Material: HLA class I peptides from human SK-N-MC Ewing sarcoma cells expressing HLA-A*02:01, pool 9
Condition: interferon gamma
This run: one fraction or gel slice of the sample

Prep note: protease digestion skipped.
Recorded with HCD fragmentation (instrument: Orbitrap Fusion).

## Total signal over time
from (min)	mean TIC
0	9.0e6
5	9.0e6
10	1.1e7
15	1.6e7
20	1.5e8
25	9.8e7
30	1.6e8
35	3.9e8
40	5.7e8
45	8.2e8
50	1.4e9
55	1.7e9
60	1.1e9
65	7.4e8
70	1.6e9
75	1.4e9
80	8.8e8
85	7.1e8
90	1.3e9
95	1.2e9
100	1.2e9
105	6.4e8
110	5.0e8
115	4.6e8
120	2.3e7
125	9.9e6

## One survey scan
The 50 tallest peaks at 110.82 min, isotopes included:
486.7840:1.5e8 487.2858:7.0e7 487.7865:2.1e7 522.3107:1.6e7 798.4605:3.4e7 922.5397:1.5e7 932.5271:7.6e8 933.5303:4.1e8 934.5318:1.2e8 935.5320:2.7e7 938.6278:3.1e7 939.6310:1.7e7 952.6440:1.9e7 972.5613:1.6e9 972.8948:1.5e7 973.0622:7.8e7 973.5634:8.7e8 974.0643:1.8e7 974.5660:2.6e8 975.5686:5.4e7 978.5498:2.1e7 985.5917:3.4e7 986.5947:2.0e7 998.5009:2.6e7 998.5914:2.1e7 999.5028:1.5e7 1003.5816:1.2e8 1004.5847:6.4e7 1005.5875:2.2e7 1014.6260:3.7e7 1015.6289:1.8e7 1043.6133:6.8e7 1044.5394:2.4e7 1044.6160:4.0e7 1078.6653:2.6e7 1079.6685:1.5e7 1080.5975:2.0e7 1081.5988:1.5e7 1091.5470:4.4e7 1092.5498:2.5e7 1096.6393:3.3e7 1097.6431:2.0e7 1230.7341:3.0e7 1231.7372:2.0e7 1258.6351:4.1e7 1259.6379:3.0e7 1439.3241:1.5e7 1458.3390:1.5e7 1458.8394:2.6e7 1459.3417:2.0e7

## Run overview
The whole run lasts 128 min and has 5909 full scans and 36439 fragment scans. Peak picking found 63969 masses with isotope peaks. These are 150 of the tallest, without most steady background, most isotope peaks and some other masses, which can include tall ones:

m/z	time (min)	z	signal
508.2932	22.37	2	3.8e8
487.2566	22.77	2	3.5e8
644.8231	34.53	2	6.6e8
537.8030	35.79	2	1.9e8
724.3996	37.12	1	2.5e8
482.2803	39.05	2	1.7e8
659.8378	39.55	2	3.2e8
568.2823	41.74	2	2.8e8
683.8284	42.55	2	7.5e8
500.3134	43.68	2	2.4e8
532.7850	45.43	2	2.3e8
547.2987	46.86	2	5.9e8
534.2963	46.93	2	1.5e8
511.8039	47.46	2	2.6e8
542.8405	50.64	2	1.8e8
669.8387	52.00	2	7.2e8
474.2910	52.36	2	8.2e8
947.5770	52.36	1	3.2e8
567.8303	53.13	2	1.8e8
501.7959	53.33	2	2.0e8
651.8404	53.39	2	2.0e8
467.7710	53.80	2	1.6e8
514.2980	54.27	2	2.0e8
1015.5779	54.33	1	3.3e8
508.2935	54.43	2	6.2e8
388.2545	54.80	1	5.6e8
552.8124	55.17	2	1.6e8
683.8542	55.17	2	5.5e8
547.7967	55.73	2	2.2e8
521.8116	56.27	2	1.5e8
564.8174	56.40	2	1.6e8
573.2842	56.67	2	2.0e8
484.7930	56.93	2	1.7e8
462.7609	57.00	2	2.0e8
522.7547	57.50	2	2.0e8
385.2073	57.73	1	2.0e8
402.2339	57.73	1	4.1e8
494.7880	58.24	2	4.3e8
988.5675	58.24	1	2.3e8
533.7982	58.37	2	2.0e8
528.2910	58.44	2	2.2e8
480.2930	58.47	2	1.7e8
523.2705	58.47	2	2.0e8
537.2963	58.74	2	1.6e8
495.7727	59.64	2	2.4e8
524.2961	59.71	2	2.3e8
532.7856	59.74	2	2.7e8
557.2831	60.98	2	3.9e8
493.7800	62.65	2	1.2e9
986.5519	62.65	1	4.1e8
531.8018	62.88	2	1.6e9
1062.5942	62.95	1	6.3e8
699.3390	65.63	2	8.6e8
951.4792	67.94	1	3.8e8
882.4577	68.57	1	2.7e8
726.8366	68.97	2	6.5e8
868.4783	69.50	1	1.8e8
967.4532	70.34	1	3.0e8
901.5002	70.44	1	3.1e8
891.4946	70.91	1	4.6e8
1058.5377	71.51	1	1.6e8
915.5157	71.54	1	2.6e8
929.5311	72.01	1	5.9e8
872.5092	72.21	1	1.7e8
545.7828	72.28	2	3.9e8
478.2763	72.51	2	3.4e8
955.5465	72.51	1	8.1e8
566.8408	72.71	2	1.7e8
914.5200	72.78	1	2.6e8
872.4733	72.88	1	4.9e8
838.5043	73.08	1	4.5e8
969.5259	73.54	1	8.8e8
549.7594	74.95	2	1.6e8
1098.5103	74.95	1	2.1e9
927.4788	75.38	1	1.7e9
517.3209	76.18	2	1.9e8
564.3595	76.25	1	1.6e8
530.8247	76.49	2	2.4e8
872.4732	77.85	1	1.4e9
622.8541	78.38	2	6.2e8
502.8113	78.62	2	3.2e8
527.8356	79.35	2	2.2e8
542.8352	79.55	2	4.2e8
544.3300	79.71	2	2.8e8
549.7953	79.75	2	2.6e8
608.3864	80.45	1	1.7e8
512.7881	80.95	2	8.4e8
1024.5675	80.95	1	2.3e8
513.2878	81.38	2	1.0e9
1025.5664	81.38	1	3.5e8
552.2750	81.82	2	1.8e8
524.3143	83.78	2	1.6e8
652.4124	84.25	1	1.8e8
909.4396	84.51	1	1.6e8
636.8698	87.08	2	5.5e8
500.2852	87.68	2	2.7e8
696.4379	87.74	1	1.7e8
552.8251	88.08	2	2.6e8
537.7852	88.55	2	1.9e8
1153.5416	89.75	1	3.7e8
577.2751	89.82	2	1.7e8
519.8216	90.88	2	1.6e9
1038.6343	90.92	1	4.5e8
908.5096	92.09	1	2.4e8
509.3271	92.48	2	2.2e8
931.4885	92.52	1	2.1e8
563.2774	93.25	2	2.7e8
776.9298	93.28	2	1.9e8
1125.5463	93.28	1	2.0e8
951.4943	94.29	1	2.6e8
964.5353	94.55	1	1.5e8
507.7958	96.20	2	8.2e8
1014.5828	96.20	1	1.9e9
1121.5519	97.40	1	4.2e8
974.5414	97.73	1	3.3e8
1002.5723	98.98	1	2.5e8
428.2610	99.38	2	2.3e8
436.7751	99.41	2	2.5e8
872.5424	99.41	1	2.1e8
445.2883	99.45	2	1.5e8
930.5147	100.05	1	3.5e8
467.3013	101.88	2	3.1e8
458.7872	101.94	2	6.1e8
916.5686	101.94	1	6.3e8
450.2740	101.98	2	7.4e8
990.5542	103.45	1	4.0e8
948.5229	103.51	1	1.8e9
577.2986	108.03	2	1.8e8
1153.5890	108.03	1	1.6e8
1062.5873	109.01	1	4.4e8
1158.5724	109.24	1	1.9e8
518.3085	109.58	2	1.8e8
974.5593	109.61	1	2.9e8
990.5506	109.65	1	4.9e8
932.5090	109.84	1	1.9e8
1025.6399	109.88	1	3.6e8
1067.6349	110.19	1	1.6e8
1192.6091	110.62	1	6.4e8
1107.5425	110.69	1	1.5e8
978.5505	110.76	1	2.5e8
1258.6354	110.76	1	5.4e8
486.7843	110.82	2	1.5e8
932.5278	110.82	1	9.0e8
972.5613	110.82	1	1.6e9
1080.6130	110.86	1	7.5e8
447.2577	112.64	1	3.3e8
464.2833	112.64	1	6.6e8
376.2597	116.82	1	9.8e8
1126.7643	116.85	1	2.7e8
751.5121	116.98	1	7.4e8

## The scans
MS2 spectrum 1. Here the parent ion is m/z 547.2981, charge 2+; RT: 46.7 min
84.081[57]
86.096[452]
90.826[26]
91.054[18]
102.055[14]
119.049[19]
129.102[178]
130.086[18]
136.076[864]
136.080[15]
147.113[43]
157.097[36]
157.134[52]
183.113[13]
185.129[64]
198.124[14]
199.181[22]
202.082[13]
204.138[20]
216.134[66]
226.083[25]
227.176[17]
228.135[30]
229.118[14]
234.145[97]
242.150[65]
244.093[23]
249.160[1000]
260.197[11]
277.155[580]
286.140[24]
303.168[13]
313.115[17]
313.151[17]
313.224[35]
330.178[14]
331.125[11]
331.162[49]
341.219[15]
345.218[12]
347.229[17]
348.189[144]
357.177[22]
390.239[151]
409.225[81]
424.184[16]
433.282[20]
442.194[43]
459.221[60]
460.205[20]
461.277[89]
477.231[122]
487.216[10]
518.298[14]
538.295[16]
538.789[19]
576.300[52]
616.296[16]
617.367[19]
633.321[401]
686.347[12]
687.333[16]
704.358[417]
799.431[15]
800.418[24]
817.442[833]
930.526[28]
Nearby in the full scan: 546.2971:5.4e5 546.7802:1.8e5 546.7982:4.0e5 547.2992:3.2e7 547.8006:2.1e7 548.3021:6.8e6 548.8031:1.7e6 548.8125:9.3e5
Candidates:
1) YLAEVSNGLK, probability 0.98
From: Leucine-rich repeat-containing protein 34 (LRRC34, Q8IZ02)
Labelled peaks:
84.081  immonium K-NH3
86.096  immonium L/I
102.055  immonium E
129.102  y1-H2O
130.086  y1-NH3
136.076  immonium Y
147.113  y1
157.134  int(LA-CO)
185.129  int(LA)
202.082  int(SN)
229.118  int(EV)
249.160  a2
260.197  y2
277.155  b2
330.178  b3-H2O
348.189  b3
409.225  y8(2+)
459.221  b4-H2O
477.231  b4
518.298  y5
538.295  precursor-H2O(2+)
538.789  precursor-NH3(2+)
576.300  b5
617.367  y6
799.431  y8-H2O
800.418  y8-NH3
817.442  y8
930.526  y9

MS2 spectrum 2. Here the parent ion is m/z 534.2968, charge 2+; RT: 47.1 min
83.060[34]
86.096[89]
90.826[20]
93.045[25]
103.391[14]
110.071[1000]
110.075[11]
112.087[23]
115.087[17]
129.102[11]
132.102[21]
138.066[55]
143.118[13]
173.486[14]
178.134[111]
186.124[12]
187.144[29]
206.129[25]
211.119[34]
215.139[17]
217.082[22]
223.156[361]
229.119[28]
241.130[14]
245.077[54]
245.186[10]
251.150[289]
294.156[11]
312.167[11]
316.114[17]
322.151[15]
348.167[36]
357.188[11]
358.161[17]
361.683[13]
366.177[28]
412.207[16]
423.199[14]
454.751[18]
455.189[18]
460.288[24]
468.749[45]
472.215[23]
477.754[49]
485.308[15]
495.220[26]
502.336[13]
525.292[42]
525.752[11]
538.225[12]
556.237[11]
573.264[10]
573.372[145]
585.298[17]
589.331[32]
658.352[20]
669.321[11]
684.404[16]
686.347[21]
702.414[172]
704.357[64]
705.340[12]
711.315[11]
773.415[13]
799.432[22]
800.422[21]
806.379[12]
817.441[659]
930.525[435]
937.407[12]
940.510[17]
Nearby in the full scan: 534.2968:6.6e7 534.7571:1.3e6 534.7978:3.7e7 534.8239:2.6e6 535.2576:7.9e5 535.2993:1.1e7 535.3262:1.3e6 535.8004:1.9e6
Candidates:
1) HLDEARTLL, probability 0.99
From: E3 ubiquitin-protein ligase BRE1A (RNF20, Q5VTR2)
Labelled peaks:
86.096  immonium L/I
110.071  immonium H
112.087  immonium R-NH3
132.102  y1
187.144  int(TL-CO)
215.139  int(TL)
217.082  int(DE-CO)
223.156  a2
229.119  int(LD)
245.077  int(DE)
245.186  y2
251.150  b2
316.114  int(DEA)
348.167  b3-H2O
357.188  int(EAR)
358.161  int(LDE)
361.683  b6(2+)
366.177  b3
412.207  b7(2+)
468.749  b8(2+)
472.215  int(DEAR)
485.308  y4-NH3
495.220  b4
502.336  y4
525.292  precursor-H2O(2+)
573.372  y5
684.404  y6-H2O
702.414  y6
799.432  y7-H2O
800.422  y7-NH3
806.379  b7-NH3
817.441  y7
930.525  y8

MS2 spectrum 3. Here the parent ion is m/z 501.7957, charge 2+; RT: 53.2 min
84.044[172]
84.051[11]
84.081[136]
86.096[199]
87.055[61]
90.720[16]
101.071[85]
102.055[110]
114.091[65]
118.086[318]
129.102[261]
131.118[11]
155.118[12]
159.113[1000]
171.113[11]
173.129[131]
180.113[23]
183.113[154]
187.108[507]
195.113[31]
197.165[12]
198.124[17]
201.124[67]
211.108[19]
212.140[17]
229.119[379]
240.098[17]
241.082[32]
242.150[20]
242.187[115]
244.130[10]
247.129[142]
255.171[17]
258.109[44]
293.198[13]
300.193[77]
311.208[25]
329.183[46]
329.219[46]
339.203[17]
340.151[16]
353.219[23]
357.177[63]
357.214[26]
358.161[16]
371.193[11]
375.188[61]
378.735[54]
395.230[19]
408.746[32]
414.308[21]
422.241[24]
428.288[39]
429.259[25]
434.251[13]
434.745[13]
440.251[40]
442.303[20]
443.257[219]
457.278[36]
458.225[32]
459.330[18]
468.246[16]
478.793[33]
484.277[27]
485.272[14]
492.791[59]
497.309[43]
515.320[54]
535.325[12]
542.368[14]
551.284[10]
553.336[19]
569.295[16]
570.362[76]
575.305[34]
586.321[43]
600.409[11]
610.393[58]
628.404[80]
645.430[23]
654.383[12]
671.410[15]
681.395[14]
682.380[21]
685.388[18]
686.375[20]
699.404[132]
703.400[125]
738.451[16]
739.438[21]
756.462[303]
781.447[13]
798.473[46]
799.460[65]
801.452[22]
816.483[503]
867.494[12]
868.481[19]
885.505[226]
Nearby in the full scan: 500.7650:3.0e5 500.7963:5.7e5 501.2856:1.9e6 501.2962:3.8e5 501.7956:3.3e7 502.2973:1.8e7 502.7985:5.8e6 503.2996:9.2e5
Candidates:
1) SVLKSIQEV, probability 0.99
From: Exosome RNA helicase MTR4 (MTREX, P42285)
Labelled peaks:
84.044  immonium E-H2O
84.081  immonium K-NH3
86.096  immonium L/I
101.071  immonium Q
102.055  immonium E
118.086  y1
159.113  a2
173.129  int(SI-CO)
183.113  int(SI-H2O)
187.108  b2
201.124  int(SI)
229.119  y2-H2O
240.098  int(QE-H2O)
242.150  int(IQ)
242.187  int(LK)
247.129  y2
258.109  int(QE)
300.193  b3
311.208  int(LKS-H2O)
329.183  int(SIQ)
329.219  int(LKS)
357.177  y3-H2O
358.161  y3-NH3
371.193  int(IQE)
375.188  y3
378.735  b7(2+)
408.746  y7(2+)
428.288  b4
434.251  b8-H2O(2+)
434.745  b8-NH3(2+)
442.303  int(LKSI)
443.257  b8(2+)
457.278  int(KSIQ)
458.225  int(SIQE)
492.791  precursor-H2O(2+)
497.309  b5-H2O
515.320  b5
575.305  y5
600.409  a6
610.393  b6-H2O
628.404  b6
685.388  y6-H2O
686.375  y6-NH3
703.400  y6
738.451  b7-H2O
739.438  b7-NH3
756.462  b7
798.473  y7-H2O
799.460  y7-NH3
816.483  y7
867.494  b8-H2O
868.481  b8-NH3
885.505  b8

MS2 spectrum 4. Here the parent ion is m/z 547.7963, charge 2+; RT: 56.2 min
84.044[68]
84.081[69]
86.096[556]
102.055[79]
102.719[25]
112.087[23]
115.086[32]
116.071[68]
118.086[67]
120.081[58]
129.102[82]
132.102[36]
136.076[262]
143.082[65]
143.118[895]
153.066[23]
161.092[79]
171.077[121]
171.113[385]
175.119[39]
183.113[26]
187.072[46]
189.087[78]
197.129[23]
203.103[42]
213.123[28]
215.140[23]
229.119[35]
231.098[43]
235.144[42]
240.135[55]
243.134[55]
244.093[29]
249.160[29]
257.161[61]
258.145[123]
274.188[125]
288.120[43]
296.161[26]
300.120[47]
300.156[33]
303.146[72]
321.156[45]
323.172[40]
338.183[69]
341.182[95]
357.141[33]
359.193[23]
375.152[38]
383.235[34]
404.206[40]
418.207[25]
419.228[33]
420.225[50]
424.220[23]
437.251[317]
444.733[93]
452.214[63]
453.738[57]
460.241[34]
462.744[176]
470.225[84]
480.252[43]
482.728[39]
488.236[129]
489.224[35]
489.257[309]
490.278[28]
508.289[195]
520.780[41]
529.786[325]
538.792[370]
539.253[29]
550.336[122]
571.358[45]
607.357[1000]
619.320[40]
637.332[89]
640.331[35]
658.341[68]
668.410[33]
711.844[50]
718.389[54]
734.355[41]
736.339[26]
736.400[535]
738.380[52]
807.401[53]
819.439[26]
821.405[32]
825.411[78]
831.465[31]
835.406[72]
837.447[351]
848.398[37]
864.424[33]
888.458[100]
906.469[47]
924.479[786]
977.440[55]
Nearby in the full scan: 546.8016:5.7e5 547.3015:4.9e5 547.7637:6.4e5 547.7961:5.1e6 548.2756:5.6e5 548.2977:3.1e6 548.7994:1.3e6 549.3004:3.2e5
Candidates:
1) GLSTEGIYRV, probability 0.99
From: Rho GTPase-activating protein 35 (ARHGAP35, Q9NRY4)
Labelled peaks:
84.044  immonium E-H2O
86.096  immonium L/I
102.055  immonium E
112.087  immonium R-NH3
118.086  y1
136.076  immonium Y
143.118  a2
161.092  int(ST-CO)
171.077  int(ST-H2O)
171.113  b2
187.072  int(EG)
189.087  int(ST)
203.103  int(TE-CO)
231.098  int(TE)
240.135  b3-H2O
257.161  y2-NH3
258.145  b3
274.188  y2
288.120  int(TEG)
300.156  int(EGI)
341.182  b4-H2O
359.193  b4
375.152  int(STEG)
419.228  y7(2+)
420.225  y3-NH3
437.251  y3
453.738  y8-H2O(2+)
460.241  a5
462.744  y8(2+)
470.225  b5-H2O
480.252  b9-H2O(2+)
488.236  b5
489.257  b9(2+)
490.278  int(GIYR)
538.792  precursor-H2O(2+)
550.336  y4
607.357  y5
640.331  b7-H2O
658.341  b7
718.389  y6-H2O
736.400  y6
819.439  y7-H2O
821.405  b8
837.447  y7
906.469  y8-H2O
924.479  y8

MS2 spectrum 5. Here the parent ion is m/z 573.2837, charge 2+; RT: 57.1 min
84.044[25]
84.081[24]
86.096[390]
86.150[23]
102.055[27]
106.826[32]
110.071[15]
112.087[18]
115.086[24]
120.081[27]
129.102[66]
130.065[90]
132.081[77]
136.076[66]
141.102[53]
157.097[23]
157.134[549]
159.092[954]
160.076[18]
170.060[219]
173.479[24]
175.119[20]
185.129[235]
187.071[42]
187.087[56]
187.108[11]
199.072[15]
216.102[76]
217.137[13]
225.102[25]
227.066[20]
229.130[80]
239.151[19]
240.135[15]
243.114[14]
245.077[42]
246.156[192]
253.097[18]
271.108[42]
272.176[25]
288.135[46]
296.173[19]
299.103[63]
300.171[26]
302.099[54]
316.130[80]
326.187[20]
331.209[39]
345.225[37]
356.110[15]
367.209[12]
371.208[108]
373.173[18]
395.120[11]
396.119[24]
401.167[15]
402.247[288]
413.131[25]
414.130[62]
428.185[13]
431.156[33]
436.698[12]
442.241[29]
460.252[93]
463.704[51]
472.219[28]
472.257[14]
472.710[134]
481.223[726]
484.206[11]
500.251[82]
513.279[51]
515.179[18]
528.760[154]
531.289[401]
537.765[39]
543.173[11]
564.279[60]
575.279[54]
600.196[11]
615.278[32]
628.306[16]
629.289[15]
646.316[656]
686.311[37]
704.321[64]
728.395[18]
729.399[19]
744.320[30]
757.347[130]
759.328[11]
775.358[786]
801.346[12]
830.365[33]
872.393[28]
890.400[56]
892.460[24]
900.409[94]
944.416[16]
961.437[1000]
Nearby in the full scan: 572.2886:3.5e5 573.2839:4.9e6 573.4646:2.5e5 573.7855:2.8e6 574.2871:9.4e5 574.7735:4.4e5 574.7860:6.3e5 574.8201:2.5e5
Candidates:
1) ALWEDEGVRA, probability 0.99
From: Guanine nucleotide-binding protein G(s) subunit alpha isoforms short (GNAS, P63092)
Labelled peaks:
84.044  immonium E-H2O
86.096  immonium L/I
102.055  immonium E
112.087  immonium R-NH3
129.102  int(GV-CO)
157.097  int(GV)
157.134  a2
159.092  immonium W
185.129  b2
187.071  int(EG)
227.066  int(ED-H2O)
229.130  y2-NH3
245.077  int(ED)
246.156  y2
272.176  int(LW-CO)
288.135  int(WE-CO)
300.171  int(LW)
302.099  int(DEG)
316.130  int(WE)
345.225  y3
371.208  b3
401.167  int(DEGV)
402.247  y4
431.156  int(WED)
442.241  int(EGVR)
472.219  y8-H2O(2+)
472.257  a4
472.710  y8-NH3(2+)
481.223  y8(2+)
500.251  b4
513.279  y5-H2O
528.760  b9(2+)
531.289  y5
537.765  y9(2+)
564.279  precursor-H2O(2+)
615.278  b5
628.306  y6-H2O
629.289  y6-NH3
646.316  y6
744.320  b6
757.347  y7-H2O
775.358  y7
801.346  b7
900.409  b8
944.416  y8-NH3
961.437  y8

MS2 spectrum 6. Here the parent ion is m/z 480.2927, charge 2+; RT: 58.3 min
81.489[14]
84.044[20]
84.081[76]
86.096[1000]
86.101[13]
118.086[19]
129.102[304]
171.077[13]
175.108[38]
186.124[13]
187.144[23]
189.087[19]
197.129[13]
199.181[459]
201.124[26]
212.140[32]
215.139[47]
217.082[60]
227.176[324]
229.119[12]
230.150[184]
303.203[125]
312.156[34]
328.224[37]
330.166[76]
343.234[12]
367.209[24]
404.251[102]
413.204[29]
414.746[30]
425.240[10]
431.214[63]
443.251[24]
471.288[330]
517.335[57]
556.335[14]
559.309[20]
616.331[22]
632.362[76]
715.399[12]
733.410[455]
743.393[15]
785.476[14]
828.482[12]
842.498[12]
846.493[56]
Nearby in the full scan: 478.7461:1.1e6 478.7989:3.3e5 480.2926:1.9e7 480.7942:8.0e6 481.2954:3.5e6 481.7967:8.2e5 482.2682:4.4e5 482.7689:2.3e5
Candidates:
1) ILTDITKGV, probability 0.99
From: Elongation factor 2 (EEF2, P13639)
Labelled peaks:
84.081  immonium K-NH3
86.096  immonium L/I
118.086  y1
175.108  y2
186.124  int(KG)
187.144  int(LT-CO)
189.087  int(TD-CO)
197.129  int(LT-H2O)
199.181  a2
201.124  int(DI-CO)
212.140  int(TK-H2O)
215.139  int(LT)
217.082  int(TD)
227.176  b2
229.119  int(DI)
230.150  int(TK)
303.203  y3
312.156  int(LTD-H2O)
328.224  b3
330.166  int(LTD)
343.234  int(ITK)
367.209  y7(2+)
404.251  y4
414.746  y8-H2O(2+)
425.240  b4-H2O
431.214  int(TDIT)
443.251  b4
471.288  precursor-H2O(2+)
517.335  y5
556.335  b5
632.362  y6
715.399  y7-H2O
733.410  y7
785.476  b7
828.482  y8-H2O
842.498  b8
846.493  y8

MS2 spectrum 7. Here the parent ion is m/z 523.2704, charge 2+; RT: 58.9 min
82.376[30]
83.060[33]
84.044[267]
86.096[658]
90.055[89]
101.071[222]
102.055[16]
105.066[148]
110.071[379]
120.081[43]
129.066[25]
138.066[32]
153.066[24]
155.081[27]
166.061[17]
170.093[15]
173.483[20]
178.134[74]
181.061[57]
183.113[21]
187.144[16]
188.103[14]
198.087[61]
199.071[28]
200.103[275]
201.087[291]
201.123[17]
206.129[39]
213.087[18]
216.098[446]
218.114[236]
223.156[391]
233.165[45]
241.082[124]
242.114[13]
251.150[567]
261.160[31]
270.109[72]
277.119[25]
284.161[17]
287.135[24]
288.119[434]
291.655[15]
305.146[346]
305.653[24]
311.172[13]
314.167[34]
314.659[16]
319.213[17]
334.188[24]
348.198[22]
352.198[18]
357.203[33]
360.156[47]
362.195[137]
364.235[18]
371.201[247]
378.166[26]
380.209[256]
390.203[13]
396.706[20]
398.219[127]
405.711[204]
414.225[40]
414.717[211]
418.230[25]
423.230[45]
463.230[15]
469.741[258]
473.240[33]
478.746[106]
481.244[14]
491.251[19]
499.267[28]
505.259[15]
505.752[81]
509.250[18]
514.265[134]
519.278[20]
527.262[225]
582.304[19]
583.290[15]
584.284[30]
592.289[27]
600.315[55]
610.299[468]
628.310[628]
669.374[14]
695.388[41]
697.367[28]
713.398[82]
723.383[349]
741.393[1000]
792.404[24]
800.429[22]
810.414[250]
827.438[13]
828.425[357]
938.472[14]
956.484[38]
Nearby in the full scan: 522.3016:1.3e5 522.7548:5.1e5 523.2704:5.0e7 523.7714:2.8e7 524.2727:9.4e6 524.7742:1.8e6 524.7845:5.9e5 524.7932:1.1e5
Candidates:
1) HLFETISQA, probability 0.99
From: Proteasome subunit beta type-3 (PSMB3, P49720)
Labelled peaks:
84.044  immonium E-H2O
86.096  immonium L/I
90.055  y1
101.071  immonium Q
102.055  immonium E
110.071  immonium H
120.081  immonium F
183.113  int(IS-H2O)
188.103  int(SQ-CO)
198.087  int(SQ-H2O)
200.103  y2-H2O
201.087  y2-NH3
201.123  int(IS)
216.098  int(SQ)
218.114  y2
223.156  a2
233.165  int(LF-CO)
251.150  b2
261.160  int(LF)
277.119  int(FE)
287.135  y3-H2O
288.119  y3-NH3
305.146  y3
305.653  b5-H2O(2+)
314.659  b5(2+)
360.156  int(FET-H2O)
362.195  b6-H2O(2+)
371.201  b6(2+)
378.166  int(FET)
380.209  b3-H2O
390.203  int(LFE)
398.219  b3
405.711  b7-H2O(2+)
414.717  b7(2+)
418.230  y4
469.741  b8-H2O(2+)
478.746  b8(2+)
491.251  int(LFET)
499.267  a4
509.250  b4-H2O
514.265  precursor-H2O(2+)
519.278  y5
527.262  b4
600.315  a5
610.299  b5-H2O
628.310  b5
713.398  a6
723.383  b6-H2O
741.393  b6
800.429  a7
810.414  b7-H2O
828.425  b7
938.472  b8-H2O
956.484  b8

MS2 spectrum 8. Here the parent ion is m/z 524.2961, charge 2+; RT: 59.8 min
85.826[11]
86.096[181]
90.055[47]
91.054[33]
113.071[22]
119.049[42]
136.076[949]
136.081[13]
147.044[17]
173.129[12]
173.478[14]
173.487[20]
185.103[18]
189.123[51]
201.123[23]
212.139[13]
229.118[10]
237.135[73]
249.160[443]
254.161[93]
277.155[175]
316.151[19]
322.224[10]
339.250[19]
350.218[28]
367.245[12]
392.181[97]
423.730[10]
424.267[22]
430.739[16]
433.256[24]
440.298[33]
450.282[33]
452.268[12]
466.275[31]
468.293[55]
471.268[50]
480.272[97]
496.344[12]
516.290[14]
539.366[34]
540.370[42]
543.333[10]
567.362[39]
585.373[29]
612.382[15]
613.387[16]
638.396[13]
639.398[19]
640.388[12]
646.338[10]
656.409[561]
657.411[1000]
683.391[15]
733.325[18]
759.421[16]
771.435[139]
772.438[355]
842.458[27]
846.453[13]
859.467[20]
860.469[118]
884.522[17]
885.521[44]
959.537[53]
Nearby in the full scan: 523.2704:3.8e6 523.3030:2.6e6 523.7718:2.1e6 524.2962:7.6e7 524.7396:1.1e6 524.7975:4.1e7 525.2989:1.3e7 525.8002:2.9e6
Candidates:
1) YLDPRITVA, probability 0.98
From: DNA topoisomerase 1 (TOP1, P11387)
Labelled peaks:
86.096  immonium L/I
90.055  y1
136.076  immonium Y
173.129  int(TV-CO)
189.123  y2
201.123  int(TV)
229.118  int(LD)
249.160  a2
254.161  int(PR)
277.155  b2
367.245  int(PRI)
392.181  b3
468.293  int(PRIT)
567.362  int(PRITV)
638.396  y6-H2O
656.409  y6
771.435  y7
859.467  b7
884.522  y8

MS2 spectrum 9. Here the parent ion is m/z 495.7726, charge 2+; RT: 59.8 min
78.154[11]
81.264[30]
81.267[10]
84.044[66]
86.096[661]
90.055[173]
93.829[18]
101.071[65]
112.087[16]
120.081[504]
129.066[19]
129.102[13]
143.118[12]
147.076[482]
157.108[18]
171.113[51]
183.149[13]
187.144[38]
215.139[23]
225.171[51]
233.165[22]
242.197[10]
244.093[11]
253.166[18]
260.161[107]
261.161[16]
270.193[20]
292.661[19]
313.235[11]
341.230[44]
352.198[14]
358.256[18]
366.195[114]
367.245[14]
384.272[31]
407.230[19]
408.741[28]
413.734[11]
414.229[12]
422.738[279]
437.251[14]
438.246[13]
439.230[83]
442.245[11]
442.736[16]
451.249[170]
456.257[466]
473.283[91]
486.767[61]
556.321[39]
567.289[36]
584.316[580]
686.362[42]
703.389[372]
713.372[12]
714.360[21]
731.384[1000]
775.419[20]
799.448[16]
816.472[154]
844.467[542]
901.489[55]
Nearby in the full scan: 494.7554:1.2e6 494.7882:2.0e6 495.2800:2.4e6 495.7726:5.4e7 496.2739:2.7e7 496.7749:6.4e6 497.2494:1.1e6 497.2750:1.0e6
Candidates:
1) RIADQFLGA, probability 0.99
From: Lysine-specific histone demethylase 1A (KDM1A, O60341)
Labelled peaks:
84.044  immonium Q-NH3
86.096  immonium L/I
90.055  y1
101.071  immonium Q
112.087  immonium R-NH3
120.081  immonium F
129.066  y2-H2O
143.118  int(LG-CO)
147.076  y2
171.113  int(LG)
233.165  int(FL-CO)
242.197  a2
244.093  int(DQ)
253.166  b2-NH3
260.161  y3
261.161  int(FL)
270.193  b2
292.661  b5(2+)
313.235  a3
341.230  b3
366.195  b6(2+)
407.230  y4
413.734  b7-H2O(2+)
422.738  b7(2+)
438.246  b4-H2O
439.230  b4-NH3
442.245  b8-H2O(2+)
442.736  b8-NH3(2+)
451.249  b8(2+)
456.257  b4
486.767  precursor-H2O(2+)
556.321  a5
567.289  b5-NH3
584.316  b5
703.389  a6
713.372  b6-H2O
714.360  b6-NH3
731.384  b6
816.472  a7
844.467  b7
901.489  b8

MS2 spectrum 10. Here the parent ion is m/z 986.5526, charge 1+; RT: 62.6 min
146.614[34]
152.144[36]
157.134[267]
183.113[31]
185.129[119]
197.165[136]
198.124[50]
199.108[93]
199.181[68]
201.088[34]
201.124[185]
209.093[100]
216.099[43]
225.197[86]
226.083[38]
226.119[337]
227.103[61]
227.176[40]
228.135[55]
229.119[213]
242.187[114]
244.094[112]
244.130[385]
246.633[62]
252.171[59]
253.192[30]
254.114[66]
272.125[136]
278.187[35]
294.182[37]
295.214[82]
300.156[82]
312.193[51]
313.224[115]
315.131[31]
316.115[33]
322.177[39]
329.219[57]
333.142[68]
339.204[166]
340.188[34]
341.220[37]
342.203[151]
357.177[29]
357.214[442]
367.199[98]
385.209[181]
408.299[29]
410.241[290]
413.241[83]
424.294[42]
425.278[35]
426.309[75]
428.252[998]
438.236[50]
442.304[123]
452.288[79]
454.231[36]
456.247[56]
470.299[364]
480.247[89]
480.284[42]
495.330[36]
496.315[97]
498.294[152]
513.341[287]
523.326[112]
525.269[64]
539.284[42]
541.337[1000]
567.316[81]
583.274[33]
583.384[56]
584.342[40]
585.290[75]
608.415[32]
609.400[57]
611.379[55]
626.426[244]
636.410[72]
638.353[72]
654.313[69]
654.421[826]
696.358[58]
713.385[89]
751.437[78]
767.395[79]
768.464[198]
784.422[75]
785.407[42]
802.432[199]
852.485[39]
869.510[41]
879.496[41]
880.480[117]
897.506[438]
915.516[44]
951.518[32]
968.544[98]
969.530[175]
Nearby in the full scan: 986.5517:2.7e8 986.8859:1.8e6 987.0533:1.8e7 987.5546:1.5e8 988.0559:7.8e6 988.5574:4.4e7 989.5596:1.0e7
Candidates:
1) ALKDLINEA, probability 0.99
From: Proliferating cell nuclear antigen (PCNA, P12004)
Labelled peaks:
157.134  a2
185.129  b2
199.181  int(LI-CO)
201.088  y2-H2O
201.124  int(DL-CO)
216.099  int(NE-CO)
226.083  int(NE-H2O)
227.176  int(LI)
228.135  int(IN)
229.119  int(DL)
242.187  int(LK)
244.094  int(NE)
244.130  int(KD)
313.224  b3
315.131  y3-H2O
333.142  y3
341.220  int(LIN)
342.203  int(DLI)
357.177  int(INE)
357.214  int(LKD)
410.241  b4-H2O
428.252  b4
456.247  int(DLIN)
470.299  int(LKDL)
513.341  a5
523.326  b5-H2O
541.337  b5
626.426  a6
636.410  b6-H2O
654.421  b6
751.437  b7-NH3
768.464  b7
784.422  y7-H2O
785.407  y7-NH3
802.432  y7
869.510  a8
879.496  b8-H2O
880.480  b8-NH3
897.506  b8
915.516  y8
968.544  precursor-H2O
969.530  precursor-NH3

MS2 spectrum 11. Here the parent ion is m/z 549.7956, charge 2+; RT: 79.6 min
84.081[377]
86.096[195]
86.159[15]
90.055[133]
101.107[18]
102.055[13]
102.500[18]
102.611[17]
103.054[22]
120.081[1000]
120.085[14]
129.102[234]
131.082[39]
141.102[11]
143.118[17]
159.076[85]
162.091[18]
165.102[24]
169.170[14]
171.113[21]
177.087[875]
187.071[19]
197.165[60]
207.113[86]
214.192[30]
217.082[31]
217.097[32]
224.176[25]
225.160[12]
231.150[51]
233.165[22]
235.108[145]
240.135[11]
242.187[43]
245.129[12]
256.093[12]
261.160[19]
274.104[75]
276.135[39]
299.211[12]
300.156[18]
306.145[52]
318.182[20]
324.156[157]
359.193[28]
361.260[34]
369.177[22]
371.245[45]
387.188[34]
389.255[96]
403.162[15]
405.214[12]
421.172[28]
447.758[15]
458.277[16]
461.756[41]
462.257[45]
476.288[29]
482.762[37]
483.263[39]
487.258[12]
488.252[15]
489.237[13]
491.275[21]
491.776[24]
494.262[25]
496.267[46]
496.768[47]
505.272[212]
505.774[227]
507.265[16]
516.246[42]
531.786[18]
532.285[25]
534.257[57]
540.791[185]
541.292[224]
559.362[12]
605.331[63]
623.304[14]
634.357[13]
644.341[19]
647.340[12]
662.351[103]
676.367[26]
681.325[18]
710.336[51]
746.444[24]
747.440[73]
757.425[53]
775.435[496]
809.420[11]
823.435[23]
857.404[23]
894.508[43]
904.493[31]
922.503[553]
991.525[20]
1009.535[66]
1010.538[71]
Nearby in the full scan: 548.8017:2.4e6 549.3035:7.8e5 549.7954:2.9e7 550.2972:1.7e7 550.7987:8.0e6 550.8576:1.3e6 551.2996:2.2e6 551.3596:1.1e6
Candidates:
1) KLFSEGLFSA, probability 0.99
From: GTPase-activating protein and VPS9 domain-containing protein 1 (GAPVD1, Q14C86)
Labelled peaks:
84.081  immonium K-NH3
86.096  immonium L/I
90.055  y1
101.107  a1
102.055  immonium E
120.081  immonium F
143.118  int(GL-CO)
159.076  y2-H2O
171.113  int(GL)
177.087  y2
187.071  int(EG)
207.113  int(FS-CO)
214.192  a2
217.082  int(SE)
217.097  int(FS-H2O)
224.176  b2-H2O
225.160  b2-NH3
233.165  int(LF-CO)
235.108  int(FS)
242.187  b2
256.093  int(SEG-H2O)
261.160  int(LF)
274.104  int(SEG)
300.156  int(EGL)
306.145  y3-H2O
318.182  int(GLF)
324.156  y3
361.260  a3
371.245  b3-H2O
387.188  int(SEGL)
389.255  b3
405.214  int(GLFS)
421.172  int(FSEG)
458.277  b4-H2O
461.756  b8(2+)
462.257  b8(2+) 13C
476.288  b4
494.262  y5
496.267  b9-H2O(2+)
496.768  b9-H2O(2+) 13C
505.272  b9(2+)
505.774  b9(2+) 13C
540.791  precursor-H2O(2+)
541.292  precursor-H2O(2+) 13C
605.331  b5
623.304  y6
634.357  a6
644.341  b6-H2O
662.351  b6
710.336  y7
747.440  a7
757.425  b7-H2O
775.435  b7
857.404  y8
894.508  a8
904.493  b8-H2O
922.503  b8
991.525  b9-H2O
1009.535  b9
1010.538  b9 13C

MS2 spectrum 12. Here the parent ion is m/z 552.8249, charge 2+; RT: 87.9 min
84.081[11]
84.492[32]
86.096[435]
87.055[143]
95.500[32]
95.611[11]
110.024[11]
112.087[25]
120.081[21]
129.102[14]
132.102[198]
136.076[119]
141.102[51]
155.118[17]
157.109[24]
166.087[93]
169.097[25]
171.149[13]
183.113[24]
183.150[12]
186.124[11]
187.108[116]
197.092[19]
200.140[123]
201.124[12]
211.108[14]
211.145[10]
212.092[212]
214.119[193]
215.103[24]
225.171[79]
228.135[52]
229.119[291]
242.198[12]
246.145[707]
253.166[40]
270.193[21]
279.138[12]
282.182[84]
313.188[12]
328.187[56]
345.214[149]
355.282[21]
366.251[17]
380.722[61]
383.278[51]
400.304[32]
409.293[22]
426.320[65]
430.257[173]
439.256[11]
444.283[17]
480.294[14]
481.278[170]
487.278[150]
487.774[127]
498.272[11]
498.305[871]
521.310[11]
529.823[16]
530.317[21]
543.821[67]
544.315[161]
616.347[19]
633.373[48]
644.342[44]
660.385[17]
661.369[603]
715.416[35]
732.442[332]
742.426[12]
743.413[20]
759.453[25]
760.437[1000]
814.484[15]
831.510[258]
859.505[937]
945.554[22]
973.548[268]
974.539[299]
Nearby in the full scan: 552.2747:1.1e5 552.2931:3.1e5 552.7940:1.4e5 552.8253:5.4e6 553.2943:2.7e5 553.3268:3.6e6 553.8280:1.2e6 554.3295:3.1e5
Candidates:
1) RLLDYVVNI, probability 0.99
From: KN motif and ankyrin repeat domain-containing protein 2 (KANK2, Q63ZY3)
Labelled peaks:
86.096  immonium L/I
87.055  immonium N
112.087  immonium R-NH3
132.102  y1
136.076  immonium Y
186.124  int(VN-CO)
214.119  int(VN)
228.135  y2-H2O
229.119  y2-NH3
242.198  a2
246.145  y2
253.166  b2-NH3
270.193  b2
313.188  int(VVN)
328.187  y3-NH3
345.214  y3
355.282  a3
366.251  b3-NH3
380.722  b6(2+)
383.278  b3
430.257  b7(2+)
444.283  y4
480.294  b4-H2O
481.278  b4-NH3
487.278  b8(2+)
498.305  b4
543.821  precursor-H2O(2+)
544.315  precursor-NH3(2+)
633.373  a5
644.342  b5-NH3
661.369  b5
732.442  a6
742.426  b6-H2O
743.413  b6-NH3
760.437  b6
831.510  a7
859.505  b7
945.554  a8
973.548  b8

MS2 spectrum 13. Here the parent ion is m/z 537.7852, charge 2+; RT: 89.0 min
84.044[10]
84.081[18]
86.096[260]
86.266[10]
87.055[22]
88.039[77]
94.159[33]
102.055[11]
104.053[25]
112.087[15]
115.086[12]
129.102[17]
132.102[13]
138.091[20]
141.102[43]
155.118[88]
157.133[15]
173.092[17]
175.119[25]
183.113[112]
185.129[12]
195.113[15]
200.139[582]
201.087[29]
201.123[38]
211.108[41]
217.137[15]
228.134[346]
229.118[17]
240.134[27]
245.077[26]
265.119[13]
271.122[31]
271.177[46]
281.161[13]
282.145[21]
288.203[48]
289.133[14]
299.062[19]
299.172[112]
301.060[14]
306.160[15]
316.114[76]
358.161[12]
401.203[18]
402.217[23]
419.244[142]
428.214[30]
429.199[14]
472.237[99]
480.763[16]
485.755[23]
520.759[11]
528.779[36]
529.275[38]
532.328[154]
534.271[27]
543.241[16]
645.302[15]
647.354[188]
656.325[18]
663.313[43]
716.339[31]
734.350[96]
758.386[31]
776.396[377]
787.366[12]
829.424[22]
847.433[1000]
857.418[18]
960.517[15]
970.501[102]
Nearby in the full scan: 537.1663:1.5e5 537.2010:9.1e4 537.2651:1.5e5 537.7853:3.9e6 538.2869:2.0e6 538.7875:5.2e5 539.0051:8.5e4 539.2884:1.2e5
Candidates:
1) NLAEDIMRL, probability 0.99
From: Vimentin (VIM, P08670)
Labelled peaks:
84.044  immonium E-H2O
86.096  immonium L/I
87.055  a1
88.039  immonium D
102.055  immonium E
104.053  immonium M
112.087  immonium R-NH3
132.102  y1
157.133  int(LA-CO)
173.092  int(AE-CO)
185.129  int(LA)
200.139  a2
201.087  int(AE)
201.123  int(DI-CO)
211.108  b2-NH3
228.134  b2
229.118  int(DI)
245.077  int(ED)
271.177  a3
281.161  b3-H2O
282.145  b3-NH3
288.203  y2
299.172  b3
316.114  int(AED)
358.161  int(EDI)
402.217  y3-NH3
419.244  y3
428.214  b4
429.199  int(LAED)
472.237  b8(2+)
480.763  y8(2+)
528.779  precursor-H2O(2+)
529.275  precursor-NH3(2+)
532.328  y4
543.241  b5
647.354  y5
656.325  b6
758.386  y6-H2O
776.396  y6
787.366  b7
829.424  y7-H2O
847.433  y7
960.517  y8

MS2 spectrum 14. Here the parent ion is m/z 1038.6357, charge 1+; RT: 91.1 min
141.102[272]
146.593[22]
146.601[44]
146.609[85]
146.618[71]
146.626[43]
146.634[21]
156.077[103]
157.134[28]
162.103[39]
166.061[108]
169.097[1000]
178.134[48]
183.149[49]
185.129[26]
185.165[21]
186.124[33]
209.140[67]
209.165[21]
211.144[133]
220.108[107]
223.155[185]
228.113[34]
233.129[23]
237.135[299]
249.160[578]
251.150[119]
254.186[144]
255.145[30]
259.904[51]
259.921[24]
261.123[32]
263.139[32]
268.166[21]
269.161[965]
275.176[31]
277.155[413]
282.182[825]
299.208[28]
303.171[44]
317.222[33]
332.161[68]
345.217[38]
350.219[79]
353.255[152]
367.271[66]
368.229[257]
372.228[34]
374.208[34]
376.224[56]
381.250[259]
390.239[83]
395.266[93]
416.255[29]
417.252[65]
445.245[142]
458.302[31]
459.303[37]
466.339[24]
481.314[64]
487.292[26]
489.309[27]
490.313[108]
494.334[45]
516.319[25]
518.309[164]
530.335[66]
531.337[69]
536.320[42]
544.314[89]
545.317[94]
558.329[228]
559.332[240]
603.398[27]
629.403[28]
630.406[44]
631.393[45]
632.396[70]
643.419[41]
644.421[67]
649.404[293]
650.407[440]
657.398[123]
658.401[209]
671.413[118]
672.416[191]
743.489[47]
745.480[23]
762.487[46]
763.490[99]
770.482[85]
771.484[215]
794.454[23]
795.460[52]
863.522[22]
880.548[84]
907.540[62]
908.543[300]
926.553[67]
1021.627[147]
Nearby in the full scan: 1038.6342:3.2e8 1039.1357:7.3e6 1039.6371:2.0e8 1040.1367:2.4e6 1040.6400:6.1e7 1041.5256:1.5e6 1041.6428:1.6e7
Candidates:
1) YLLPAIVHI, probability 0.99
From: Probable ATP-dependent RNA helicase DDX5 (DDX5, P17844) (or a close relative)
Labelled peaks:
249.160  a2
251.150  y2-H2O
269.161  y2
277.155  b2
282.182  int(LPA)
350.219  y3-H2O
368.229  y3
381.250  int(PAIV)
390.239  b3
395.266  int(LLPA)
481.314  y4
487.292  b4
518.309  int(PAIVH)
530.335  a5
558.329  b5
643.419  a6
649.404  y6
671.413  b6
762.487  y7
770.482  b7
907.540  b8

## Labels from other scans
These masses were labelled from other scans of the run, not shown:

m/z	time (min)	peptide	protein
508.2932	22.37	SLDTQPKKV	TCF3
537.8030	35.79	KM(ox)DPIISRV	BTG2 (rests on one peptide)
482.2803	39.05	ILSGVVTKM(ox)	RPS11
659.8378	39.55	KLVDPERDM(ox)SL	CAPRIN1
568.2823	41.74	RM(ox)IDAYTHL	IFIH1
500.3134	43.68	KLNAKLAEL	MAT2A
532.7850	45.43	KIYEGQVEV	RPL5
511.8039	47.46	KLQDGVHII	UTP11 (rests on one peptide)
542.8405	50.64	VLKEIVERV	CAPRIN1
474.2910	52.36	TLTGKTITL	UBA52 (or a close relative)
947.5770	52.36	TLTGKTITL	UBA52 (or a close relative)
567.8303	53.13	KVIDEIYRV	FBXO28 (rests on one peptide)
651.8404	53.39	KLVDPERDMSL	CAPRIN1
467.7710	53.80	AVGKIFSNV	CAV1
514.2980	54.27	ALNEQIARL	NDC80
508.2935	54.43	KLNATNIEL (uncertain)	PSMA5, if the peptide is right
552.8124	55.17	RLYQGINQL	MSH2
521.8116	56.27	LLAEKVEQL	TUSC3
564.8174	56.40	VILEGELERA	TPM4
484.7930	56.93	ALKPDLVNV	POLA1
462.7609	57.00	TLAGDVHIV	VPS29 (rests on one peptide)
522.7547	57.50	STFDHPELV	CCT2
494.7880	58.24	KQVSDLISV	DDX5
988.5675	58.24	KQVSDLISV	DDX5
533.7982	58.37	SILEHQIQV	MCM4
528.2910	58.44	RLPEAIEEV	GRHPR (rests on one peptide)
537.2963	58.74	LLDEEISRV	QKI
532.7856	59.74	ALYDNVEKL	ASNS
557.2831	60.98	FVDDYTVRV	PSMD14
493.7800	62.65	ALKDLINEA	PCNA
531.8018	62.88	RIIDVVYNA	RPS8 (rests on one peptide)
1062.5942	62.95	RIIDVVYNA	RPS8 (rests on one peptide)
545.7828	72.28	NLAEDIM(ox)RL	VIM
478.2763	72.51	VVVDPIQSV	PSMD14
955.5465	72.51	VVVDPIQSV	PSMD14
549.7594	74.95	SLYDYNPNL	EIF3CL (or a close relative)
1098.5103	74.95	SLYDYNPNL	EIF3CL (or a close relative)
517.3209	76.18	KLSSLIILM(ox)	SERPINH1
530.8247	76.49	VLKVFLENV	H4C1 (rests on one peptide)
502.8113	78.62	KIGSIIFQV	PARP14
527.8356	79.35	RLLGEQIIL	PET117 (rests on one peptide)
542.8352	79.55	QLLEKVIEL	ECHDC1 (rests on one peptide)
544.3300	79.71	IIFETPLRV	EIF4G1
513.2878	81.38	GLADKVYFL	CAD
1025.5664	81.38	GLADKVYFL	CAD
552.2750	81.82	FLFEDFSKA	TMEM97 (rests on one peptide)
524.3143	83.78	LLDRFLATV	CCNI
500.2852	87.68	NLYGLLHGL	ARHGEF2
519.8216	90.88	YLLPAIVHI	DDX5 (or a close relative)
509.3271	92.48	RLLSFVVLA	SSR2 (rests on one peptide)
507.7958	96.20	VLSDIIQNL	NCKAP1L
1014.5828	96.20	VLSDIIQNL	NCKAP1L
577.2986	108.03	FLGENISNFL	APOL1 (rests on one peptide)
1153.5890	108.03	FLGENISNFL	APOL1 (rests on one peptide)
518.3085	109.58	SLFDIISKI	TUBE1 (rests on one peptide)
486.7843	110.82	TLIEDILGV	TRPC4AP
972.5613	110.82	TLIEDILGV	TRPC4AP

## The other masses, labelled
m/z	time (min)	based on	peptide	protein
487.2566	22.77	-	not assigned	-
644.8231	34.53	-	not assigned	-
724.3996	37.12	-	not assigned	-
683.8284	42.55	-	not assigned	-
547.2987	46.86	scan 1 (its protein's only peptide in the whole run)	YLAEVSNGLK	LRRC34 (rests on one peptide)
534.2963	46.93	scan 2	HLDEARTLL	RNF20
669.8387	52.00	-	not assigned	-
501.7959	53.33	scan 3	SVLKSIQEV	MTREX
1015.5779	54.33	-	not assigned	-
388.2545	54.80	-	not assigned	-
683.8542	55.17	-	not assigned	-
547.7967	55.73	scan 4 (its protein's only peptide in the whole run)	GLSTEGIYRV	ARHGAP35 (rests on one peptide)
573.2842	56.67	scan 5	ALWEDEGVRA	GNAS
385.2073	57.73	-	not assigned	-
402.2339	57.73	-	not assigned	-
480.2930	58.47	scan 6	ILTDITKGV	EEF2
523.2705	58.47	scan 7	HLFETISQA	PSMB3
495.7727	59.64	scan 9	RIADQFLGA	KDM1A
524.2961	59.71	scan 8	YLDPRITVA	TOP1
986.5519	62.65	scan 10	ALKDLINEA	PCNA
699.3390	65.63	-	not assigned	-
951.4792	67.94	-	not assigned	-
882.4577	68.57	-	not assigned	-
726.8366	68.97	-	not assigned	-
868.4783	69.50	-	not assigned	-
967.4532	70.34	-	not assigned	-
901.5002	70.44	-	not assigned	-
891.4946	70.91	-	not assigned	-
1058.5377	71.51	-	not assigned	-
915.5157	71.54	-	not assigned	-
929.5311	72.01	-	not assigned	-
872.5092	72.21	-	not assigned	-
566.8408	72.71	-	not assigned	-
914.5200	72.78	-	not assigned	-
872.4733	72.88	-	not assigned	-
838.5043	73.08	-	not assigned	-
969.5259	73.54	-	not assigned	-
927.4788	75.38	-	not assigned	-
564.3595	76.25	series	probably a PEG-type polymer or detergent, one of a series 44.026 Da apart in neutral mass	-
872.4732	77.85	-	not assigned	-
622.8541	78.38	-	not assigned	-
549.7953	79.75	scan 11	KLFSEGLFSA	GAPVD1
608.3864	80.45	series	probably a PEG-type polymer or detergent, one of a series 44.026 Da apart in neutral mass	-
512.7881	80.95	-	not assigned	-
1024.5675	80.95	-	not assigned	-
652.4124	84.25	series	probably a PEG-type polymer or detergent, one of a series 44.026 Da apart in neutral mass	-
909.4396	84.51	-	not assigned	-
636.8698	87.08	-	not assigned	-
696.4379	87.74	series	probably a PEG-type polymer or detergent, one of a series 44.026 Da apart in neutral mass	-
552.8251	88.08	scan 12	RLLDYVVNI	KANK2
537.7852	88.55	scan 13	NLAEDIMRL	VIM
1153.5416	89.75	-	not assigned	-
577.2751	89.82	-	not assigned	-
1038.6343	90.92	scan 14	YLLPAIVHI	DDX5 (or a close relative)
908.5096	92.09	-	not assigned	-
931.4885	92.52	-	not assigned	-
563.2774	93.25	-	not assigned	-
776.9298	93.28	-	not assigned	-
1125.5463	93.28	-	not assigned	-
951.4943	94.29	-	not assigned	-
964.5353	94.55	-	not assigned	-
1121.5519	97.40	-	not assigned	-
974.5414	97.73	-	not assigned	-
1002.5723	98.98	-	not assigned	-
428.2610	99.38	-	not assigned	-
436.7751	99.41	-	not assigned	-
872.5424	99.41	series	probably a PEG-type polymer or detergent, one of a series 44.026 Da apart in neutral mass	-
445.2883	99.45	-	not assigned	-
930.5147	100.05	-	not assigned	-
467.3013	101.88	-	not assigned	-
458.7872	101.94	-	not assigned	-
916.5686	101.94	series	probably a PEG-type polymer or detergent, one of a series 44.026 Da apart in neutral mass	-
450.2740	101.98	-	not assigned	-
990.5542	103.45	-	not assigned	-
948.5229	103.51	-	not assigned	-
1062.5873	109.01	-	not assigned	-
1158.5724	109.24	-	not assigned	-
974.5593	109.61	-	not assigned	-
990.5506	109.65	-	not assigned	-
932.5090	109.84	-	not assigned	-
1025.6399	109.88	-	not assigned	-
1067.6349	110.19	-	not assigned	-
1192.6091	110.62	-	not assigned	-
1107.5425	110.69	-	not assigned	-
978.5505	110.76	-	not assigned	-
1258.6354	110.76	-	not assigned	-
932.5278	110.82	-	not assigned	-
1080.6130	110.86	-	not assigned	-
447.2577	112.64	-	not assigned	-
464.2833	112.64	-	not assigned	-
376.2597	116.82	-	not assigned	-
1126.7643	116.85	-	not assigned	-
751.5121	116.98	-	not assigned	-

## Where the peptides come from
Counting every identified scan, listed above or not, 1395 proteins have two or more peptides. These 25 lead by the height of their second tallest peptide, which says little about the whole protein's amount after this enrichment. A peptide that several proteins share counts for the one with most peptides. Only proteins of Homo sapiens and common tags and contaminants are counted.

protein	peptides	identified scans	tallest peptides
Probable ATP-dependent RNA helicase DDX5 (DDX5, P17844)	4	56	1.6e9 4.3e8 3.0e7
26S proteasome non-ATPase regulatory subunit 14 (PSMD14, O00487)	5	35	3.9e8 3.4e8 9.5e5
Caprin-1 (CAPRIN1, Q14444)	11	86	3.2e8 1.8e8 1.4e8
Elongation factor 2 (EEF2, P13639)	16	37	1.7e8 1.1e8 2.3e7
Vimentin (VIM, P08670)	10	61	3.9e8 9.7e7 1.6e7
Caveolin-1 (CAV1, Q03135)	4	22	1.6e8 9.7e7 2.4e6
Exosome RNA helicase MTR4 (MTREX, P42285)	6	16	2.0e8 9.6e7 5.9e6
T-complex protein 1 subunit eta (CCT7, Q99832)	3	20	1.0e8 8.8e7 1.0e7
Nck-associated protein 1-like (NCKAP1L, P55160)	9	87	8.2e8 6.1e7 5.4e7
Eukaryotic translation initiation factor 3 subunit C-like protein (EIF3CL, B5ME19) (or a close relative)	5	32	1.6e8 5.9e7 1.8e7
Dolichyl-diphosphooligosaccharide--protein glycosyltransferase subunit STT3A (STT3A, P46977)	5	17	6.6e7 5.9e7 9.4e6
DNA-binding protein inhibitor ID-3 (ID3, Q02535)	2	10	8.2e7 5.9e7
Kelch-like protein 23 (KLHL23, Q8NBE8)	3	10	1.3e8 5.4e7 1.8e6
DNA-dependent protein kinase catalytic subunit (PRKDC, P78527)	21	50	6.7e7 5.0e7 3.2e7
DNA-binding protein inhibitor ID-2 (ID2, Q02363)	4	16	5.4e7 4.8e7 2.0e7
Serine/threonine-protein kinase ATR (ATR, Q13535)	8	20	5.8e7 4.3e7 4.3e6
DNA mismatch repair protein Msh2 (MSH2, P43246)	5	14	1.6e8 4.3e7 1.3e7
Ras GTPase-activating-like protein IQGAP3 (IQGAP3, Q86VI3)	2	9	1.1e8 3.8e7
26S proteasome regulatory subunit 6A (PSMC3, P17980)	6	24	3.8e7 3.5e7 3.0e6
Retinoblastoma-associated protein (RB1, P06400)	4	19	7.0e7 3.5e7 3.3e7
HLA class I histocompatibility antigen, B alpha chain (HLA-B, P01889)	10	17	3.5e7 3.4e7 4.7e6
Asparagine synthetase [glutamine-hydrolyzing] (ASNS, P08243)	4	14	2.7e8 3.4e7 6.7e6
Cytoplasmic dynein 1 heavy chain 1 (DYNC1H1, Q14204)	32	62	8.5e7 3.3e7 2.8e7
Proteasome activator complex subunit 4 (PSME4, Q14997)	4	9	3.5e7 3.1e7 7.9e5
Ras GTPase-activating-like protein IQGAP1 (IQGAP1, P46940)	5	15	5.0e7 2.9e7 5.3e6